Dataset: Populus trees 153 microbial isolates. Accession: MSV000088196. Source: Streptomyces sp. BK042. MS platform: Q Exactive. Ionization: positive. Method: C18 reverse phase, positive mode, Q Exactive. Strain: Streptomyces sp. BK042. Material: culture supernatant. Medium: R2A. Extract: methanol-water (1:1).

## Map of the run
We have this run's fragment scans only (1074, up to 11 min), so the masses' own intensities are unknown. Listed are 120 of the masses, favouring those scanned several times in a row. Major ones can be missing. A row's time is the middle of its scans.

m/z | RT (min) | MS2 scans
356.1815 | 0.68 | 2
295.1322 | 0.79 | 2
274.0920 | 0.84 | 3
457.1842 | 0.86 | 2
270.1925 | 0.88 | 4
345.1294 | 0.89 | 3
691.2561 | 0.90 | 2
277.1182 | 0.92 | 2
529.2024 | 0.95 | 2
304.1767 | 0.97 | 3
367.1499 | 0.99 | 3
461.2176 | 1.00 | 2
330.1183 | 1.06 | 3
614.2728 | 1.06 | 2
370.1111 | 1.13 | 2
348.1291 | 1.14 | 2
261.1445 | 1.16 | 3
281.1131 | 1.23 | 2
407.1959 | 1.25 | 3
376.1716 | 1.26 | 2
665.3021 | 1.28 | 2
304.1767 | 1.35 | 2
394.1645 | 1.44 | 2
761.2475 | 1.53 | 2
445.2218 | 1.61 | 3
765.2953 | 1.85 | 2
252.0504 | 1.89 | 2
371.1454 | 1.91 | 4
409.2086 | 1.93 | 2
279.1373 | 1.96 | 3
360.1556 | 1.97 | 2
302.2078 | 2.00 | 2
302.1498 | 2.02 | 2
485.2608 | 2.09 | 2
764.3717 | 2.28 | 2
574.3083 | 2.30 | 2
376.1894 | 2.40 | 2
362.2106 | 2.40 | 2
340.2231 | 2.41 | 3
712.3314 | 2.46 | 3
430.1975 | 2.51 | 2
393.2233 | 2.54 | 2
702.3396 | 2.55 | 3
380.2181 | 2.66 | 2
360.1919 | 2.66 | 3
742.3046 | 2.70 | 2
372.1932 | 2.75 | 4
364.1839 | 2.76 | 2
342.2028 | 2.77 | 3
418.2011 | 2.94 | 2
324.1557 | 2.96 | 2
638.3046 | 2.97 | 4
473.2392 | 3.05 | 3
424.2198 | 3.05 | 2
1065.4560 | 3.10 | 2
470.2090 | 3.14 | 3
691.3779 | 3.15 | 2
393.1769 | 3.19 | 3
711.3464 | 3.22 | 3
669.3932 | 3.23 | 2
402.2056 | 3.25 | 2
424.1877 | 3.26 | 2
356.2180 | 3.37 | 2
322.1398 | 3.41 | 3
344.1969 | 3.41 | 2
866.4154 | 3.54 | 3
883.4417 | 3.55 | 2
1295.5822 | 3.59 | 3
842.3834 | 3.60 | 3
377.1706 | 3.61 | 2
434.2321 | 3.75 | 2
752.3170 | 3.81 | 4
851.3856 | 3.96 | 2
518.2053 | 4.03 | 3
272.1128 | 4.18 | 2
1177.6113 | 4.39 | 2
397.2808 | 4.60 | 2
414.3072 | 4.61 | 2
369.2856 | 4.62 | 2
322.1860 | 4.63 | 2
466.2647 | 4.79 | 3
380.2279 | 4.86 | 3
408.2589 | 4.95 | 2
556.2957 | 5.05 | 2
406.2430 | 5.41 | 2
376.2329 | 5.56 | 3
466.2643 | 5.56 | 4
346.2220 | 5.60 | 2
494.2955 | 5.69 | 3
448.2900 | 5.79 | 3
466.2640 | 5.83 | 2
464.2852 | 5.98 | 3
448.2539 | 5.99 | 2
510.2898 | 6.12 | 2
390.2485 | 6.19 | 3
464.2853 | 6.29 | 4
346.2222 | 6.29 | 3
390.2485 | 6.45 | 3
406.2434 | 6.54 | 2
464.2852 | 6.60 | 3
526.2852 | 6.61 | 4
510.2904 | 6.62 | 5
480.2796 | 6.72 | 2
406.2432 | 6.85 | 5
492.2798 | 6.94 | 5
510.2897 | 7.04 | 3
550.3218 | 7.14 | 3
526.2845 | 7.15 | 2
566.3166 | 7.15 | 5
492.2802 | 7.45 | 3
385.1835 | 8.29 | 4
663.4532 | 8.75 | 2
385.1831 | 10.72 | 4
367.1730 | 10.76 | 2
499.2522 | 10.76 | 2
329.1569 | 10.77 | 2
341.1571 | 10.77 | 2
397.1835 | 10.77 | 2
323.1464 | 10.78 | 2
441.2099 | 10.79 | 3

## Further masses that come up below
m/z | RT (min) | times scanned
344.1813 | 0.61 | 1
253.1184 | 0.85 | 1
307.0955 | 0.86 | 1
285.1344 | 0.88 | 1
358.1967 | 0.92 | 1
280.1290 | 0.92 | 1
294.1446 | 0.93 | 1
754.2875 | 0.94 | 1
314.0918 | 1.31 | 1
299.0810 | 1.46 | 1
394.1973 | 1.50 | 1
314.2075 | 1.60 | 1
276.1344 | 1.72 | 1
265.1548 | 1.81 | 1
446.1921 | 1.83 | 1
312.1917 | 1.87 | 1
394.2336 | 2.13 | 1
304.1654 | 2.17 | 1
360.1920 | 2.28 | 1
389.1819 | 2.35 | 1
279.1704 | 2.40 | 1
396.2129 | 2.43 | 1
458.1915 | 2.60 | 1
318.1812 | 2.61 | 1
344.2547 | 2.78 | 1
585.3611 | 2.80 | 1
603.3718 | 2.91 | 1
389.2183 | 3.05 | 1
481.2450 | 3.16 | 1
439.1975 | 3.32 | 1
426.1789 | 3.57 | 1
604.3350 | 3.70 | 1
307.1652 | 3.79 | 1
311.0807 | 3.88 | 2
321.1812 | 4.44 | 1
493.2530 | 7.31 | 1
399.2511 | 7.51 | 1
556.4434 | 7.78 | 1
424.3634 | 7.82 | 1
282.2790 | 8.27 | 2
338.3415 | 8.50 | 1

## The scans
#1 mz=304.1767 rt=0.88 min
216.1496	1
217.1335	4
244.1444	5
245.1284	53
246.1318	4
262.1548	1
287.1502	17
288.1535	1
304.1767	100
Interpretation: Tentatively N=C(N)NCCCC1NC(=O)C(Cc2ccccc2)NC1=O or a related isomer (C15H21N5O2, [M+H]+). Class: Carboxylic acids and derivatives.
Peaks: 304.1767: precursor; 287.1502: C15H19N4O2+ (loss of NH3); 245.1284: C14H17N2O2+ (loss of CH5N3); 244.1444: C14H18N3O+ (loss of CH4N2O); 217.1335: C13H17N2O+ (loss of C2H5N3O)

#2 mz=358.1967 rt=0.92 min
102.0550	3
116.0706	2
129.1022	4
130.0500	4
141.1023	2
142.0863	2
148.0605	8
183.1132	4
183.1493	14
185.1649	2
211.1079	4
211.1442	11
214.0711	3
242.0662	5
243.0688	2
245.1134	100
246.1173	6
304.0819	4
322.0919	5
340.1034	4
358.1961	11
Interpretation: Tentatively Ile-Pro-Glu, CCC(C)C(N)C(=O)N1CCCC1C(=O)NC(CCC(=O)O)C(=O)O or a related isomer (C16H27N3O6, [M+H]+).
Peaks: 358.1961: precursor; 245.1134: C10H17N2O5+; 242.0662: C10H12NO6+; 211.1442: C11H19N2O2+; 183.1493: C10H19N2O+; 148.0605: C5H10NO4+; 129.1022: C6H13N2O+
Chance of each structure for C16H27N3O6 [M+H]+: Ile-Pro-Glu, CCC(C)C(N)C(=O)N1CCCC1C(=O)NC(CCC(=O)O)C(=O)O: 0.15; Leu-Pro-Glu, CC(C)CC(N)C(=O)N1CCCC1C(=O)NC(CCC(=O)O)C(=O)O: 0.10; something else: 0.75

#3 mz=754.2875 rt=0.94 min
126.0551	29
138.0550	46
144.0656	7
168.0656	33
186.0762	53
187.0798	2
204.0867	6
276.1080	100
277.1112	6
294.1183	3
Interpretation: Tentatively CC(=O)NC1C(OC2C(CO)OC(O)C(NC(C)=O)C2OC(C)C(=O)O)OC(CO)C(OC2OC(CO)C(O)C(OC(C)C(=O)O)C2NC(C)=O)C1O or a related isomer (C30H49N3O20, [M+H-H2O]+). Class: Organooxygen compounds.
Peaks: 276.1080: C11H18NO7+; 204.0867: C8H14NO5+; 186.0762: C8H12NO4+; 168.0656: C8H10NO3+; 144.0656: C6H10NO3+; 138.0550: C7H8NO2+; 126.0551: C6H8NO2+
Chance of each structure for C30H49N3O20 [M+H-H2O]+: CC(=O)NC1C(OC2C(CO)OC(O)C(NC(C)=O)C2OC(C)C(=O)O)OC(CO)C(OC2OC(CO)C(O)C(OC(C)C(=O)O)C2NC(C)=O)C1O: 0.23; something else: 0.77

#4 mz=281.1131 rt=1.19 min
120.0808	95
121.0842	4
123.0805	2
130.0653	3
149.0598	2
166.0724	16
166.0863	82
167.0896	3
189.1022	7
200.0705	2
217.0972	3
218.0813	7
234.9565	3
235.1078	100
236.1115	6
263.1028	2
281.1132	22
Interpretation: [M+H]+ of C13H16N2O5. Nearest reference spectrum Asp-Phe, C(=O)(O)C(Cc1ccccc1)NC(=O)C(N)CC(=O)O; the fit is partial, so an isomer is as likely. (Carboxylic acids and derivatives).
Peaks: 281.1132: precursor; 263.1028: C13H15N2O4+ (loss of H2O); 235.1078: C12H15N2O3+ (loss of CH2O2); 218.0813: C12H12NO3+ (loss of CH5NO2); 217.0972: C12H13N2O2+ (loss of CH2O2 + H2O); 200.0705: C12H10NO2+; 189.1022: C11H13N2O+ (loss of C2H4O4); 166.0863: C9H12NO2+; 149.0598: C9H9O2+; 130.0653: C9H8N+; 120.0808: C8H10N+

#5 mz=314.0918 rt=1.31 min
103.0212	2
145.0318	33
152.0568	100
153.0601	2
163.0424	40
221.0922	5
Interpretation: [M+H]+ of C11H15N5O4S, probably CSCC1OC(n2cnc3c(=O)[nH]c(N)nc32)C(O)C1O. Class: 5'-deoxyribonucleosides.
Peaks: 163.0424: C6H11O3S+ (*C1OC(CSC)C(O)C1O); 152.0568: C5H6N5O+ protonated guanine; 145.0318: C6H9O2S+
Chance of each structure for C11H15N5O4S [M+H]+: CSCC1OC(n2cnc3c(=O)[nH]c(N)nc32)C(O)C1O: 0.74; something else: 0.26

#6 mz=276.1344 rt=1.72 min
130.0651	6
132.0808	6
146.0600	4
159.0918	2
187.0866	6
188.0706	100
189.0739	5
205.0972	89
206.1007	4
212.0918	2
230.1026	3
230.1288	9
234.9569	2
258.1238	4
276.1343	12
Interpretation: [M+H]+ of C14H17N3O3; probably Alanyl-tryptophan, CC(N)C(=O)NC(Cc1c[nH]c2ccccc12)C(=O)O or a near isomer. Class: Carboxylic acids and derivatives.
Peaks: 276.1343: precursor; 258.1238: C14H16N3O2+ (loss of H2O); 230.1288: C13H16N3O+ (loss of CH2O2); 205.0972: C11H13N2O2+ (loss of C3H5NO); 188.0706: C11H10NO2+ (loss of C3H8N2O); 187.0866: C11H11N2O+ (loss of C3H7NO2); 132.0808: C9H10N+; 130.0651: C9H8N+

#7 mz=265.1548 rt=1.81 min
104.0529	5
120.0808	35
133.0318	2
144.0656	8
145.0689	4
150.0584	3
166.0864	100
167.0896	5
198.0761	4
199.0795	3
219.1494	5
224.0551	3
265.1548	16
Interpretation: Tentatively 2-(5-aminopentanoylamino)-3-phenylpropanoic acid, NCCCCC(=O)NC(Cc1ccccc1)C(=O)O or a related isomer (C14H20N2O3, [M+H]+). Class: Carboxylic acids and derivatives.
Peaks: 265.1548: precursor; 219.1494: C13H19N2O+ (loss of CH2O2); 166.0864: C9H12NO2+ (loss of C5H9NO); 144.0656: C6H10NO3+; 120.0808: C8H10N+
Chance of each structure for C14H20N2O3 [M+H]+: 2-(5-aminopentanoylamino)-3-phenylpropanoic acid, NCCCCC(=O)NC(Cc1ccccc1)C(=O)O: 0.12; 2-(4-aminopentanoylamino)-3-phenylpropanoic acid, CC(N)CCC(=O)NC(Cc1ccccc1)C(=O)O: 0.11; 2-[(4-amino-2-methylbutanoyl)amino]-3-phenylpropanoic acid, CC(CCN)C(=O)NC(Cc1ccccc1)C(=O)O: 0.04; something else: 0.73

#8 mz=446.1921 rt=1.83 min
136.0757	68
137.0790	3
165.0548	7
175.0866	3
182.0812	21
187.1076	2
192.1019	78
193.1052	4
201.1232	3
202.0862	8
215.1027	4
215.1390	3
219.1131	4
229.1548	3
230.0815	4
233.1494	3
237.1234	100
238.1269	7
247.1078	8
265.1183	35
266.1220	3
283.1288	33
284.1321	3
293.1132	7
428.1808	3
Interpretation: Tentatively Tyr-Thr-Tyr, CC(O)C(NC(=O)C(N)Cc1ccc(O)cc1)C(=O)NC(Cc1ccc(O)cc1)C(=O)O or a related isomer (C22H27N3O7, [M+H]+). Class: Polypeptides.
Peaks: 293.1132: C14H17N2O5+; 283.1288: C13H19N2O5+; 265.1183: C13H17N2O4+; 247.1078: C13H15N2O3+; 237.1234: C12H17N2O3+; 230.0815: C13H12NO3+; 202.0862: C12H12NO2+; 192.1019: C11H14NO2+; 182.0812: C9H12NO3+; 165.0548: C9H9O3+; 136.0757: C8H10NO+

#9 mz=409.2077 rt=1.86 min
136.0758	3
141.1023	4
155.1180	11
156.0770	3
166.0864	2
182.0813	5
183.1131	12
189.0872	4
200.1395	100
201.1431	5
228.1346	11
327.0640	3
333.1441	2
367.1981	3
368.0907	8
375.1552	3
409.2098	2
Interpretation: Tentatively Asn-Leu-Tyr, CC(C)CC(NC(=O)C(N)CC(N)=O)C(=O)NC(Cc1ccc(O)cc1)C(=O)O or a related isomer (C19H28N4O6, [M+H]+). Class: Polypeptides.
Peaks: 409.2098: precursor; 228.1346: C10H18N3O3+; 200.1395: C9H18N3O2+; 183.1131: C9H15N2O2+; 182.0813: C9H12NO3+; 155.1180: C8H15N2O+; 141.1023: C7H13N2O+
Chance of each structure for C19H28N4O6 [M+H]+: Asn-Leu-Tyr, CC(C)CC(NC(=O)C(N)CC(N)=O)C(=O)NC(Cc1ccc(O)cc1)C(=O)O: 0.42; Asn-Ile-Tyr, CCC(C)C(NC(=O)C(N)CC(N)=O)C(=O)NC(Cc1ccc(O)cc1)C(=O)O: 0.10; something else: 0.48

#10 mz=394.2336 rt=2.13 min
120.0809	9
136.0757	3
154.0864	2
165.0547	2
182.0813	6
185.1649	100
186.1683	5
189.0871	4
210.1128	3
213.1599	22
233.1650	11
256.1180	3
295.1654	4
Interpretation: Tentatively Val-Leu-Tyr, CC(C)CC(NC(=O)C(N)C(C)C)C(=O)NC(Cc1ccc(O)cc1)C(=O)O or a related isomer (C20H31N3O5, [M+H]+). Class: Polypeptides.
Peaks: 233.1650: C14H21N2O+; 213.1599: C11H21N2O2+; 189.0871: C7H13N2O4+; 185.1649: C10H21N2O+; 182.0813: C9H12NO3+; 120.0809: C8H10N+

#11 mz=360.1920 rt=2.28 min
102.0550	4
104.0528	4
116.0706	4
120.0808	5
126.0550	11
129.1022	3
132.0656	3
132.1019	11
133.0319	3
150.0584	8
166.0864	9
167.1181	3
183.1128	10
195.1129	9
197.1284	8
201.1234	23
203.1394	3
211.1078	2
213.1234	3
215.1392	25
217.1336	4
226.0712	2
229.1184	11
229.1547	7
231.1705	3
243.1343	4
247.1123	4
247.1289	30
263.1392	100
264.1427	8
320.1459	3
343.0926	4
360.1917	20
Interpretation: Tentatively Pro-Pro-Phe, O=C(O)C(Cc1ccccc1)NC(=O)C1CCCN1C(=O)C1CCCN1 or a related isomer (C19H25N3O4, [M+H]+). Class: Polypeptides.
Peaks: 360.1917: precursor; 263.1392: C14H19N2O3+ (loss of C5H7NO); 229.1547: C11H21N2O3+; 229.1184: C10H17N2O4+; 217.1336: C13H17N2O+; 215.1392: C10H19N2O3+; 201.1234: C9H17N2O3+; 197.1284: C10H17N2O2+; 195.1129: C10H15N2O2+; 183.1128: C9H15N2O2+; 166.0864: C9H12NO2+; 132.1019: C6H14NO2+; 126.0550: C6H8NO2+; 120.0808: C8H10N+; 116.0706: C5H10NO2+

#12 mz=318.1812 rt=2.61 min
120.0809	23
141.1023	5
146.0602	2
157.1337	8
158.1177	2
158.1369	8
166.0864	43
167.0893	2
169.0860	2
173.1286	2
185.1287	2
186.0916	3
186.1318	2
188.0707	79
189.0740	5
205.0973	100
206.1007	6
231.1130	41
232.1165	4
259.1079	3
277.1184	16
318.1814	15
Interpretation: [M+H]+ of C17H23N3O3; probably H-ile-trp-oh, CCC(C)C(N)C(=O)NC(Cc1c[nH]c2ccccc12)C(=O)O or a near isomer. Class: Carboxylic acids and derivatives.
Peaks: 318.1814: precursor; 231.1130: C13H15N2O2+ (loss of C4H9NO); 205.0973: C11H13N2O2+; 188.0707: C11H10NO2+; 166.0864: C9H12NO2+; 157.1337: C8H17N2O+; 141.1023: C7H13N2O+; 120.0809: C8H10N+

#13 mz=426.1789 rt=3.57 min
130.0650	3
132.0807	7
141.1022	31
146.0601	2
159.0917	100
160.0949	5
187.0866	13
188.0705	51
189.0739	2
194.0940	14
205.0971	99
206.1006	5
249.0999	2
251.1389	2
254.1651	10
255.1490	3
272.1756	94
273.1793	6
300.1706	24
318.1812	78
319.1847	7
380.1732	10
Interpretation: Tentatively CCOP(=O)(O)NC(CC(C)C)C(=O)NC(Cc1c[nH]c2ccccc12)C(=O)O or a related isomer (C19H28N3O6P, [M+H]+). Class: Carboxylic acids and derivatives.
Peaks: 380.1732: C18H27N3O4P+ (loss of CH2O2); 318.1812: C17H24N3O3+; 300.1706: C17H22N3O2+; 272.1756: C16H22N3O+; 254.1651: C16H20N3+; 205.0971: C11H13N2O2+; 194.0940: C7H17NO3P+; 188.0705: C11H10NO2+; 187.0866: C11H11N2O+; 159.0917: C10H11N2+; 141.1022: C7H13N2O+; 132.0807: C9H10N+
Chance of each structure for C19H28N3O6P [M+H]+: CCOP(=O)(O)NC(CC(C)C)C(=O)NC(Cc1c[nH]c2ccccc12)C(=O)O: 0.35; something else: 0.65

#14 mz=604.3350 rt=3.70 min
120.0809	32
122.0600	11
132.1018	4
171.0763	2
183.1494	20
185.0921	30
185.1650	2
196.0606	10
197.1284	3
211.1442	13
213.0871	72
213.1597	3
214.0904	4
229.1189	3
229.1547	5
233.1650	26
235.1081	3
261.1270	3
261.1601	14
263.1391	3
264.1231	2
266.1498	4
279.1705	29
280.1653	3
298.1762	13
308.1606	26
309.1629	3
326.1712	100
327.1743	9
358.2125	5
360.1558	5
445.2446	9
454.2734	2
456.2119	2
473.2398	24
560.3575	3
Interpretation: Tentatively CC(C)CC(N)C(=O)N1CCCC1C(=O)NC(CC(=O)O)C(=O)NC(CC(C)C)C(=O)NC(Cc1ccccc1)C(=O)O or a related isomer (C30H45N5O8, [M+H]+). Class: Polypeptides.
Peaks: 473.2398: C24H33N4O6+; 445.2446: C23H33N4O5+; 360.1558: C18H22N3O5+; 358.2125: C20H28N3O3+; 326.1712: C15H24N3O5+; 308.1606: C15H22N3O4+; 298.1762: C14H24N3O4+; 279.1705: C15H23N2O3+; 261.1601: C15H21N2O2+; 233.1650: C14H21N2O+; 229.1547: C11H21N2O3+; 213.0871: C9H13N2O4+; 211.1442: C11H19N2O2+; 196.0606: C9H10NO4+; 185.0921: C8H13N2O3+; 183.1494: C10H19N2O+; 122.0600: C7H8NO+; 120.0809: C8H10N+

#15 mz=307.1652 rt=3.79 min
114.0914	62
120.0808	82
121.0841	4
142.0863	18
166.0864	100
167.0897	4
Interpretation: Tentatively Acetyl-valyl-phenylalanine, CC(=O)NC(C(=O)NC(Cc1ccccc1)C(=O)O)C(C)C or a related isomer (C16H22N2O4, [M+H]+). Class: Carboxylic acids and derivatives.
Peaks: 166.0864: C9H12NO2+; 142.0863: C7H12NO2+; 120.0808: C8H10N+; 114.0914: C6H12NO+

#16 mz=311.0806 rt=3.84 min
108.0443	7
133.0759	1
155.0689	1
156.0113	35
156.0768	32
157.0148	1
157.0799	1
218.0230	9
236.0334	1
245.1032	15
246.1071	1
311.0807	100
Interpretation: Neutral formula C12H14N4O4S ([M+H]+); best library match Sulfadimethoxine, SMILES COc1cc(NS(=O)(=O)c2ccc(N)cc2)nc(OC)n1. Compound class: Benzenoids > Benzene and substituted derivatives.
Peaks: 311.0807: precursor; 245.1032: C12H13N4O2+ (loss of H2O2S); 218.0230: C6H8N3O4S+ (*S(=O)(=O)Nc1cc(OC)nc(OC)n1); 156.0768: C6H10N3O2+ (*Nc1cc(OC)nc(OC)n1); 156.0113: C6H6NO2S+ (*S(=O)(=O)c1ccc(N)cc1); 108.0443: C6H6NO+

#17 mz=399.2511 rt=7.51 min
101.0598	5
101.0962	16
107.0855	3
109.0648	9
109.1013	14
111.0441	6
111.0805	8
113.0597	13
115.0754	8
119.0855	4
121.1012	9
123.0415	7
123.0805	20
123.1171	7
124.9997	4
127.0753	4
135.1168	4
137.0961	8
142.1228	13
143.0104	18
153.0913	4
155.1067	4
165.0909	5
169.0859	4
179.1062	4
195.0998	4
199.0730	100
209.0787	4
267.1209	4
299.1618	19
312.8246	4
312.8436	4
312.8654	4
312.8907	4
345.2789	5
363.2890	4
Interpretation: [M+H]+ of C18H39O7P, probably Tri(butoxyethyl)phosphate, CCCCOCCOP(=O)(OCCOCCCC)OCCOCCCC. Class: Organic phosphoric acids and derivatives.
Peaks: 299.1618: C12H28O6P+ (*OP(=O)(OCCOCCCC)OCCOCCCC); 199.0730: C6H16O5P+; 165.0909: C10H13O2+; 143.0104: C2H8O5P+; 137.0961: C9H13O+; 124.9997: C2H6O4P+; 123.1171: C9H15+; 123.0805: C8H11O+; 121.1012: C9H13+; 115.0754: C6H11O2+; 113.0597: C6H9O2+; 111.0805: C7H11O+; 111.0441: C6H7O2+; 109.1013: C8H13+; 109.0648: C7H9O+; 101.0962: C6H13O+ (*CCOCCCC); 101.0598: C5H9O2+
Chance of each structure for C18H39O7P [M+H]+: Tri(butoxyethyl)phosphate, CCCCOCCOP(=O)(OCCOCCCC)OCCOCCCC: 0.88; something else: 0.12

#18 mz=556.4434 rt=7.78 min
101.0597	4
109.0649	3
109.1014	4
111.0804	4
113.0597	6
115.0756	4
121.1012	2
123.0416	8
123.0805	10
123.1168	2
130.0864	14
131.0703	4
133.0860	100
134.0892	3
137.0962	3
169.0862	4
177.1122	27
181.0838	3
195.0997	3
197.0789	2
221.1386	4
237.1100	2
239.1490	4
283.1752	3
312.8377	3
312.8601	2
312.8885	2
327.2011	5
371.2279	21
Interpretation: Tentatively Octaethylene glycol monododecyl ether, CCCCCCCCCCCCOCCOCCOCCOCCOCCOCCOCCOCCO or a related isomer (C28H58O9, [M+NH4]+). Class: Organooxygen compounds.
Peaks: 371.2279: C16H35O9+; 327.2011: C14H31O8+; 239.1490: C10H23O6+; 221.1386: C10H21O5+; 177.1122: C8H17O4+; 133.0860: C6H13O3+; 131.0703: C6H11O3+; 123.0805: C8H11O+; 113.0597: C6H9O2+

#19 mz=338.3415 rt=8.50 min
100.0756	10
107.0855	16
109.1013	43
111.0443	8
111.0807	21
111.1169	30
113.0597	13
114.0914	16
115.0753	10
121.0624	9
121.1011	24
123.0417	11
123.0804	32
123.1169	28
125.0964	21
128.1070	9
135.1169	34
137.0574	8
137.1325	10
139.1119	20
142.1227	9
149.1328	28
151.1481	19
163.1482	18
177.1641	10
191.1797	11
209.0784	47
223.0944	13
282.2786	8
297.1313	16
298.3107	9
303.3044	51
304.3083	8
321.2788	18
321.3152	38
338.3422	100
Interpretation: A weak lead: FA 22:1 amide, C22H43NO, [M+H]+.
Peaks: 338.3422: precursor; 321.3152: C22H41O+ (loss of NH3); 303.3044: C22H39+ (loss of H2O + NH3); 298.3107: C19H40NO+ (loss of C3H4); 282.2786: C18H36NO+ (loss of C4H8); 177.1641: C13H21+; 163.1482: C12H19+; 151.1481: C11H19+; 149.1328: C11H17+; 142.1227: C8H16NO+; 139.1119: C9H15O+; 137.1325: C10H17+; 135.1169: C10H15+; 128.1070: C7H14NO+; 125.0964: C8H13O+; 123.1169: C9H15+; 123.0804: C8H11O+; 121.1011: C9H13+; 114.0914: C6H12NO+; 111.1169: C8H15+; 111.0807: C7H11O+; 109.1013: C8H13+; 107.0855: C8H11+; 100.0756: C5H10NO+

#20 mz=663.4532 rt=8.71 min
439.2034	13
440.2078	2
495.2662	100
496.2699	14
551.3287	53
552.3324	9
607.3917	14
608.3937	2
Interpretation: Tris(2,4-di-tert-butylphenyl)phosphate, C42H63O4P, [M+H]+, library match (level 2). SMILES CC(C)(C)c1ccc(OP(=O)(Oc2ccc(C(C)(C)C)cc2C(C)(C)C)Oc2ccc(C(C)(C)C)cc2C(C)(C)C)c(C(C)(C)C)c1. Belongs to Organic phosphoric acids and derivatives.
Peaks: 607.3917: C38H56O4P+ (loss of C4H8); 551.3287: C34H48O4P+; 495.2662: C30H40O4P+; 439.2034: C26H32O4P+

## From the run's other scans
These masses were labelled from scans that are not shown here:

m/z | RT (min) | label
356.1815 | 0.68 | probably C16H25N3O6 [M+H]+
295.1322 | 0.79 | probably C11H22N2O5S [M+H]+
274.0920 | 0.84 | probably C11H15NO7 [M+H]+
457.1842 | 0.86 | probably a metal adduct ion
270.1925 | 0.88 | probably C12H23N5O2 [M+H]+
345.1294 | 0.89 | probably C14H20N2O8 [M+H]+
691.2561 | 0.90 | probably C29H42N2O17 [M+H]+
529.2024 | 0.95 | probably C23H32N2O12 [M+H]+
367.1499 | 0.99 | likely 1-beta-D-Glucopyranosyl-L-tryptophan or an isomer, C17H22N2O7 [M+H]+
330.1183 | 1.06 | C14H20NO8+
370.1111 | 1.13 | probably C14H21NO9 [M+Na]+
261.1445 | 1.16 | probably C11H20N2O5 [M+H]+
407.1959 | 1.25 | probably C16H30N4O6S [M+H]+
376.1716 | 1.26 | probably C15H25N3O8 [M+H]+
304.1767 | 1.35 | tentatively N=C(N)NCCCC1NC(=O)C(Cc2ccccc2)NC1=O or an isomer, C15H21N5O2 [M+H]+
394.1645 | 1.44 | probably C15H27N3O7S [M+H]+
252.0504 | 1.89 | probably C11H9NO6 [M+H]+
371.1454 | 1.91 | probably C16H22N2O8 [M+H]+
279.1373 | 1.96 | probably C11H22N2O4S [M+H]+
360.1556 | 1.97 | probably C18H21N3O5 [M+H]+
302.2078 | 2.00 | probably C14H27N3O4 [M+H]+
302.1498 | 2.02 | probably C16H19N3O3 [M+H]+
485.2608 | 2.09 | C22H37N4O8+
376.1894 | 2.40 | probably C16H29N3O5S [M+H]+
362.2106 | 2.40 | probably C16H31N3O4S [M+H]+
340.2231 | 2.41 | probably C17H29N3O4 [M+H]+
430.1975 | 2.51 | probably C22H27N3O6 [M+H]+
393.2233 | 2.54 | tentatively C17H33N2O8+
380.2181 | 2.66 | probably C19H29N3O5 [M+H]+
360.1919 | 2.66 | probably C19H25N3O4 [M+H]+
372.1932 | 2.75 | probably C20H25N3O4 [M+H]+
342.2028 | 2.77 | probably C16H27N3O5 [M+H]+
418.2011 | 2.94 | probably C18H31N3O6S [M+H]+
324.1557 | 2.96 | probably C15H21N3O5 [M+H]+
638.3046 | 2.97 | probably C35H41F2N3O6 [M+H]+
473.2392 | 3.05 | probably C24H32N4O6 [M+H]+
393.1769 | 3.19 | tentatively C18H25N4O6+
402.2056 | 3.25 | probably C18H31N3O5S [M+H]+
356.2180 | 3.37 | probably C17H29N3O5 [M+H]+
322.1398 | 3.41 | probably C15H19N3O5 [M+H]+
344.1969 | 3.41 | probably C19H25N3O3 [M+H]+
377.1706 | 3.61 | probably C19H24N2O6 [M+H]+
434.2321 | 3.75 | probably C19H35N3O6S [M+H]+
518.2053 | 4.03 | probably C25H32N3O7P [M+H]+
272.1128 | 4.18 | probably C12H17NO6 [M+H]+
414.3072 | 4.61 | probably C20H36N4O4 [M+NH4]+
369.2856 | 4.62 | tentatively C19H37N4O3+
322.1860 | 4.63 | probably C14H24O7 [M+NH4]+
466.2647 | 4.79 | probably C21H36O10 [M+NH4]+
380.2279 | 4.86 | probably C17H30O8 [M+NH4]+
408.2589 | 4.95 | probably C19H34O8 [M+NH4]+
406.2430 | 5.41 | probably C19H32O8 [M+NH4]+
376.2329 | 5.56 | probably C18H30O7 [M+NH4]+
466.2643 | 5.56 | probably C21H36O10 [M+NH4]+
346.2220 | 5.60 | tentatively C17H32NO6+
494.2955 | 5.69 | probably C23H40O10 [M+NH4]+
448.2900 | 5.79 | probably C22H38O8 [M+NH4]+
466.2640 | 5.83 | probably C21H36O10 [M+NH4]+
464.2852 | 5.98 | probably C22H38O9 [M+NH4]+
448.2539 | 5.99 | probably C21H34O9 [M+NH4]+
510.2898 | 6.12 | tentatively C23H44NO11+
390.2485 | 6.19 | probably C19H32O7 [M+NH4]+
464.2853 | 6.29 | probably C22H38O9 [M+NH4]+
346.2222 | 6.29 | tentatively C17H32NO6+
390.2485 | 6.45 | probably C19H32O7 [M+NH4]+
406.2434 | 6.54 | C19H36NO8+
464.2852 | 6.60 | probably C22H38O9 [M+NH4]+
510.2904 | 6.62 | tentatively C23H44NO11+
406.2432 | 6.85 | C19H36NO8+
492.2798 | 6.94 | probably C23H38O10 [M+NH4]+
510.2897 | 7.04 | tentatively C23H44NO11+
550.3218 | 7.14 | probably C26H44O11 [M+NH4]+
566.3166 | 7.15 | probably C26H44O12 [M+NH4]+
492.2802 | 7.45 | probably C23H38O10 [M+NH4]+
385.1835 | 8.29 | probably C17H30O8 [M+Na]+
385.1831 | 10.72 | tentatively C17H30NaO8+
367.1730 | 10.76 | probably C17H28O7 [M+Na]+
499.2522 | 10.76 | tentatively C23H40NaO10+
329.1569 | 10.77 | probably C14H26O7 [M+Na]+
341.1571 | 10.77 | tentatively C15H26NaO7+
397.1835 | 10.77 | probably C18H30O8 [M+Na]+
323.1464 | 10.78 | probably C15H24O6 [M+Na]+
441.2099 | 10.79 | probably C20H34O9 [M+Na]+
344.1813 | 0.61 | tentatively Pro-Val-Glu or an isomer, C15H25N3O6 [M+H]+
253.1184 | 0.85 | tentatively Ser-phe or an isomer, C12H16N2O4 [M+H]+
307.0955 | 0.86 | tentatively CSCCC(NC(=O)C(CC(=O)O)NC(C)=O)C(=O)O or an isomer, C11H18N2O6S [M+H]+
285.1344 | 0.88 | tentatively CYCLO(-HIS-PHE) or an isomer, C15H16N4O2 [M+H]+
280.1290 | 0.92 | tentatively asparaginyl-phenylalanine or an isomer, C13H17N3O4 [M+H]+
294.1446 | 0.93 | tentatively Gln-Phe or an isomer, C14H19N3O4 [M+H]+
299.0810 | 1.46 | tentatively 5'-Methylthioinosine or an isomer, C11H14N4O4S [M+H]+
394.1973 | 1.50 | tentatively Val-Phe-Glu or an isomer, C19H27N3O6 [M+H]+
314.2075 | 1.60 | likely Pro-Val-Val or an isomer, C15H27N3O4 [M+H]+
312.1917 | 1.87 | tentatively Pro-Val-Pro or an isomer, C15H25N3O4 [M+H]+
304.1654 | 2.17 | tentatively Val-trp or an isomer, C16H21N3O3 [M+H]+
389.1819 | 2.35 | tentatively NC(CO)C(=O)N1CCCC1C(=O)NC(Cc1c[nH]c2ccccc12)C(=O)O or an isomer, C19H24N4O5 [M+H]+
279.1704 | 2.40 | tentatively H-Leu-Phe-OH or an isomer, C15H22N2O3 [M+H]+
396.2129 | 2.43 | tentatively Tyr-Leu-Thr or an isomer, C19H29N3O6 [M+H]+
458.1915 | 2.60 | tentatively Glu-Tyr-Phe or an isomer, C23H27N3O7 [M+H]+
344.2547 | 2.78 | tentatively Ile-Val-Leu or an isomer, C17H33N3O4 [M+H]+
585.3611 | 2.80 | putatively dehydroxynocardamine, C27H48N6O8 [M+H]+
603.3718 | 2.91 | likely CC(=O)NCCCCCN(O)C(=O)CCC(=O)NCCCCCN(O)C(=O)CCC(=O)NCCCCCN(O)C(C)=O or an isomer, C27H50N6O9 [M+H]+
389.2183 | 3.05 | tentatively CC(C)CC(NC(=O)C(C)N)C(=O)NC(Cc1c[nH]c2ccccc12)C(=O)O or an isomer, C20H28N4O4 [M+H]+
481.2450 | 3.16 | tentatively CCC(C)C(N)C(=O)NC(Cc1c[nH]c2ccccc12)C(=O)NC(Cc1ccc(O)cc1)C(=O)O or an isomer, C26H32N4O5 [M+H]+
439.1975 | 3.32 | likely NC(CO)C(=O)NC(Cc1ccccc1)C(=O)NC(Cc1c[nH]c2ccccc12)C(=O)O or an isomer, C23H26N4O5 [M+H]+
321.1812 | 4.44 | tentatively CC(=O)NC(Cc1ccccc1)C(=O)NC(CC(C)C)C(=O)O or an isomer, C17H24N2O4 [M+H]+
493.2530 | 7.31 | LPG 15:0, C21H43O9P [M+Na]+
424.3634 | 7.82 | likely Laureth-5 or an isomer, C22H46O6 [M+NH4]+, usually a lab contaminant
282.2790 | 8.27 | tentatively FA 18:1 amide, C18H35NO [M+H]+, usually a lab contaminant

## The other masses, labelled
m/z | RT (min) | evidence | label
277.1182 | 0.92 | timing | probably [M+H-NH3]+ of the molecule that gives 294.1446 (tentatively Gln-Phe or an isomer)
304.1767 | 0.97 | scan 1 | tentatively N=C(N)NCCCC1NC(=O)C(Cc2ccccc2)NC1=O or an isomer, C15H21N5O2 [M+H]+
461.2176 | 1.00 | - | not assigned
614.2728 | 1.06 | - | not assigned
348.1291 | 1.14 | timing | probably [M+H]+ of the molecule that gives 370.1111 (C14H21NO9)
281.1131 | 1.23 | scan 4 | tentatively Asp-Phe or an isomer, C13H16N2O5 [M+H]+
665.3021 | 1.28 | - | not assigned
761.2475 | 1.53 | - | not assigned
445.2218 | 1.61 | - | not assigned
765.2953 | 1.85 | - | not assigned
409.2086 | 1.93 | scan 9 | tentatively Asn-Leu-Tyr or an isomer, C19H28N4O6 [M+H]+
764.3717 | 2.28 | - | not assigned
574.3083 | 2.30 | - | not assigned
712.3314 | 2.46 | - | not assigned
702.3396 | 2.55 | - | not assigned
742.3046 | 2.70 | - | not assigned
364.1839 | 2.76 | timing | probably [M+Na]+ of the molecule that gives 342.2028 (C16H27N3O5)
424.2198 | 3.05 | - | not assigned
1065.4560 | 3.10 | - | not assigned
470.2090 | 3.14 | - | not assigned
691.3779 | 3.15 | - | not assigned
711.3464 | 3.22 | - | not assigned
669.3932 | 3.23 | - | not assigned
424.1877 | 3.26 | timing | probably [M+Na]+ of the molecule that gives 402.2056 (C18H31N3O5S)
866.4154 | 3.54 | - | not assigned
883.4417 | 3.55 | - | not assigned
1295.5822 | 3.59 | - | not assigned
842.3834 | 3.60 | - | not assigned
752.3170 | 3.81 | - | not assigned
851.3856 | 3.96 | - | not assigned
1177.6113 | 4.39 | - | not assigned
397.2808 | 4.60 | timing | probably [M+H]+ of the molecule that gives 414.3072 (C20H36N4O4)
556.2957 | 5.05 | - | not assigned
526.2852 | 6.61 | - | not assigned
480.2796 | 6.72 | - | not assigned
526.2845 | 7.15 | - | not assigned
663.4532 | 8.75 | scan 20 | putatively Tris(2,4-di-tert-butylphenyl)phosphate, C42H63O4P [M+H]+, usually a lab contaminant
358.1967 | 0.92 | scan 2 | tentatively Ile-Pro-Glu or an isomer, C16H27N3O6 [M+H]+
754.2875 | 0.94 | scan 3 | tentatively CC(=O)NC1C(OC2C(CO)OC(O)C(NC(C)=O)C2OC(C)C(=O)O)OC(CO)C(OC2OC(CO)C(O)C(OC(C)C(=O)O)C2NC(C)=O)C1O or an isomer, C30H49N3O20 [M+H-H2O]+
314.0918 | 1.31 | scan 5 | likely CSCC1OC(n2cnc3c(=O)[nH]c(N)nc32)C(O)C1O, C11H15N5O4S [M+H]+
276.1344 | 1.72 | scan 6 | likely Alanyl-tryptophan or an isomer, C14H17N3O3 [M+H]+
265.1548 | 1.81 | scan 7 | tentatively 2-(5-aminopentanoylamino)-3-phenylpropanoic acid or an isomer, C14H20N2O3 [M+H]+
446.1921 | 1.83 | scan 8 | tentatively Tyr-Thr-Tyr or an isomer, C22H27N3O7 [M+H]+
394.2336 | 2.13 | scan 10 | tentatively Val-Leu-Tyr or an isomer, C20H31N3O5 [M+H]+
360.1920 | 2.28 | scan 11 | tentatively Pro-Pro-Phe or an isomer, C19H25N3O4 [M+H]+
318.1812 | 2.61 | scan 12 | likely H-ile-trp-oh or an isomer, C17H23N3O3 [M+H]+
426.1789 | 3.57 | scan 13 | tentatively CCOP(=O)(O)NC(CC(C)C)C(=O)NC(Cc1c[nH]c2ccccc12)C(=O)O or an isomer, C19H28N3O6P [M+H]+
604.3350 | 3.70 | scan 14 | tentatively CC(C)CC(N)C(=O)N1CCCC1C(=O)NC(CC(=O)O)C(=O)NC(CC(C)C)C(=O)NC(Cc1ccccc1)C(=O)O or an isomer, C30H45N5O8 [M+H]+
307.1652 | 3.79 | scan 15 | tentatively Acetyl-valyl-phenylalanine or an isomer, C16H22N2O4 [M+H]+
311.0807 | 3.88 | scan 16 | putatively Sulfadimethoxine, C12H14N4O4S [M+H]+, often an added standard
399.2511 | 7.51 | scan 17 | likely Tri(butoxyethyl)phosphate, C18H39O7P [M+H]+, usually a lab contaminant
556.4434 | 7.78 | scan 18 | tentatively Octaethylene glycol monododecyl ether or an isomer, C28H58O9 [M+NH4]+, usually a lab contaminant
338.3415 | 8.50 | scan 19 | tentatively FA 22:1 amide, C22H43NO [M+H]+, usually a lab contaminant

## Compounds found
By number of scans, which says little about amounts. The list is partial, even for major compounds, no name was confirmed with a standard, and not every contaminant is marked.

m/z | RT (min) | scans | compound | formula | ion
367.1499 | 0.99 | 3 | likely 1-beta-D-Glucopyranosyl-L-tryptophan or an isomer | C17H22N2O7 | [M+H]+
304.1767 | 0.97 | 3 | tentatively N=C(N)NCCCC1NC(=O)C(Cc2ccccc2)NC1=O or an isomer | C15H21N5O2 | [M+H]+
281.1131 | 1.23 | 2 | tentatively Asp-Phe or an isomer | C13H16N2O5 | [M+H]+
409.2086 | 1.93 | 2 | tentatively Asn-Leu-Tyr or an isomer | C19H28N4O6 | [M+H]+
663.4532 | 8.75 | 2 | putatively Tris(2,4-di-tert-butylphenyl)phosphate, usually a lab contaminant | C42H63O4P | [M+H]+
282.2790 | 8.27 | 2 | tentatively FA 18:1 amide, usually a lab contaminant | C18H35NO | [M+H]+
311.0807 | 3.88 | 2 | putatively Sulfadimethoxine, often an added standard | C12H14N4O4S | [M+H]+
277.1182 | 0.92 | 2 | tentatively Gln-Phe or an isomer | C14H19N3O4 | probably [M+H-NH3]+
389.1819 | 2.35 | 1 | tentatively NC(CO)C(=O)N1CCCC1C(=O)NC(Cc1c[nH]c2ccccc12)C(=O)O or an isomer | C19H24N4O5 | [M+H]+
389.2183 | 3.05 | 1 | tentatively CC(C)CC(NC(=O)C(C)N)C(=O)NC(Cc1c[nH]c2ccccc12)C(=O)O or an isomer | C20H28N4O4 | [M+H]+
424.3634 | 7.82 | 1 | likely Laureth-5 or an isomer, usually a lab contaminant | C22H46O6 | [M+NH4]+
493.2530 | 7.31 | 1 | LPG 15:0 | C21H43O9P | [M+Na]+
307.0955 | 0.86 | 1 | tentatively CSCCC(NC(=O)C(CC(=O)O)NC(C)=O)C(=O)O or an isomer | C11H18N2O6S | [M+H]+
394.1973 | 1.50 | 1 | tentatively Val-Phe-Glu or an isomer | C19H27N3O6 | [M+H]+
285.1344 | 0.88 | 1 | tentatively CYCLO(-HIS-PHE) or an isomer | C15H16N4O2 | [M+H]+
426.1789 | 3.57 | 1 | tentatively CCOP(=O)(O)NC(CC(C)C)C(=O)NC(Cc1c[nH]c2ccccc12)C(=O)O or an isomer | C19H28N3O6P | [M+H]+
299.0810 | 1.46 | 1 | tentatively 5'-Methylthioinosine or an isomer | C11H14N4O4S | [M+H]+
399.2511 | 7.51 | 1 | likely Tri(butoxyethyl)phosphate, usually a lab contaminant | C18H39O7P | [M+H]+
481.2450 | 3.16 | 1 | tentatively CCC(C)C(N)C(=O)NC(Cc1c[nH]c2ccccc12)C(=O)NC(Cc1ccc(O)cc1)C(=O)O or an isomer | C26H32N4O5 | [M+H]+
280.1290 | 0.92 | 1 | tentatively asparaginyl-phenylalanine or an isomer | C13H17N3O4 | [M+H]+
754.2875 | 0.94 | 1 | tentatively CC(=O)NC1C(OC2C(CO)OC(O)C(NC(C)=O)C2OC(C)C(=O)O)OC(CO)C(OC2OC(CO)C(O)C(OC(C)C(=O)O)C2NC(C)=O)C1O or an isomer | C30H49N3O20 | [M+H-H2O]+
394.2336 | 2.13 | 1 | tentatively Val-Leu-Tyr or an isomer | C20H31N3O5 | [M+H]+
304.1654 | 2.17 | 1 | tentatively Val-trp or an isomer | C16H21N3O3 | [M+H]+
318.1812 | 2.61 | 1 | likely H-ile-trp-oh or an isomer | C17H23N3O3 | [M+H]+
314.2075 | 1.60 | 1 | likely Pro-Val-Val or an isomer | C15H27N3O4 | [M+H]+
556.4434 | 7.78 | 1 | tentatively Octaethylene glycol monododecyl ether or an isomer, usually a lab contaminant | C28H58O9 | [M+NH4]+
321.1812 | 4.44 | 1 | tentatively CC(=O)NC(Cc1ccccc1)C(=O)NC(CC(C)C)C(=O)O or an isomer | C17H24N2O4 | [M+H]+
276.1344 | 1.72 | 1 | likely Alanyl-tryptophan or an isomer | C14H17N3O3 | [M+H]+
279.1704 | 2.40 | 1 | tentatively H-Leu-Phe-OH or an isomer | C15H22N2O3 | [M+H]+
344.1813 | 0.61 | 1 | tentatively Pro-Val-Glu or an isomer | C15H25N3O6 | [M+H]+
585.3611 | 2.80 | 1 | putatively dehydroxynocardamine | C27H48N6O8 | [M+H]+
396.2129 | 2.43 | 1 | tentatively Tyr-Leu-Thr or an isomer | C19H29N3O6 | [M+H]+
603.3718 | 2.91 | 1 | likely CC(=O)NCCCCCN(O)C(=O)CCC(=O)NCCCCCN(O)C(=O)CCC(=O)NCCCCCN(O)C(C)=O or an isomer | C27H50N6O9 | [M+H]+
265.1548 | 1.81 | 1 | tentatively 2-(5-aminopentanoylamino)-3-phenylpropanoic acid or an isomer | C14H20N2O3 | [M+H]+
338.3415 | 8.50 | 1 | tentatively FA 22:1 amide, usually a lab contaminant | C22H43NO | [M+H]+
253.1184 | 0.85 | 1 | tentatively Ser-phe or an isomer | C12H16N2O4 | [M+H]+
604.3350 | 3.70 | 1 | tentatively CC(C)CC(N)C(=O)N1CCCC1C(=O)NC(CC(=O)O)C(=O)NC(CC(C)C)C(=O)NC(Cc1ccccc1)C(=O)O or an isomer | C30H45N5O8 | [M+H]+
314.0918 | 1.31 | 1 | likely CSCC1OC(n2cnc3c(=O)[nH]c(N)nc32)C(O)C1O | C11H15N5O4S | [M+H]+
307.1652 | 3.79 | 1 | tentatively Acetyl-valyl-phenylalanine or an isomer | C16H22N2O4 | [M+H]+
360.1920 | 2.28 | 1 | tentatively Pro-Pro-Phe or an isomer | C19H25N3O4 | [M+H]+
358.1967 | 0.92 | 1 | tentatively Ile-Pro-Glu or an isomer | C16H27N3O6 | [M+H]+
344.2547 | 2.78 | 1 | tentatively Ile-Val-Leu or an isomer | C17H33N3O4 | [M+H]+
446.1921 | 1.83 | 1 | tentatively Tyr-Thr-Tyr or an isomer | C22H27N3O7 | [M+H]+
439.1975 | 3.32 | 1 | likely NC(CO)C(=O)NC(Cc1ccccc1)C(=O)NC(Cc1c[nH]c2ccccc12)C(=O)O or an isomer | C23H26N4O5 | [M+H]+
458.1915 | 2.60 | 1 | tentatively Glu-Tyr-Phe or an isomer | C23H27N3O7 | [M+H]+
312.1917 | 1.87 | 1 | tentatively Pro-Val-Pro or an isomer | C15H25N3O4 | [M+H]+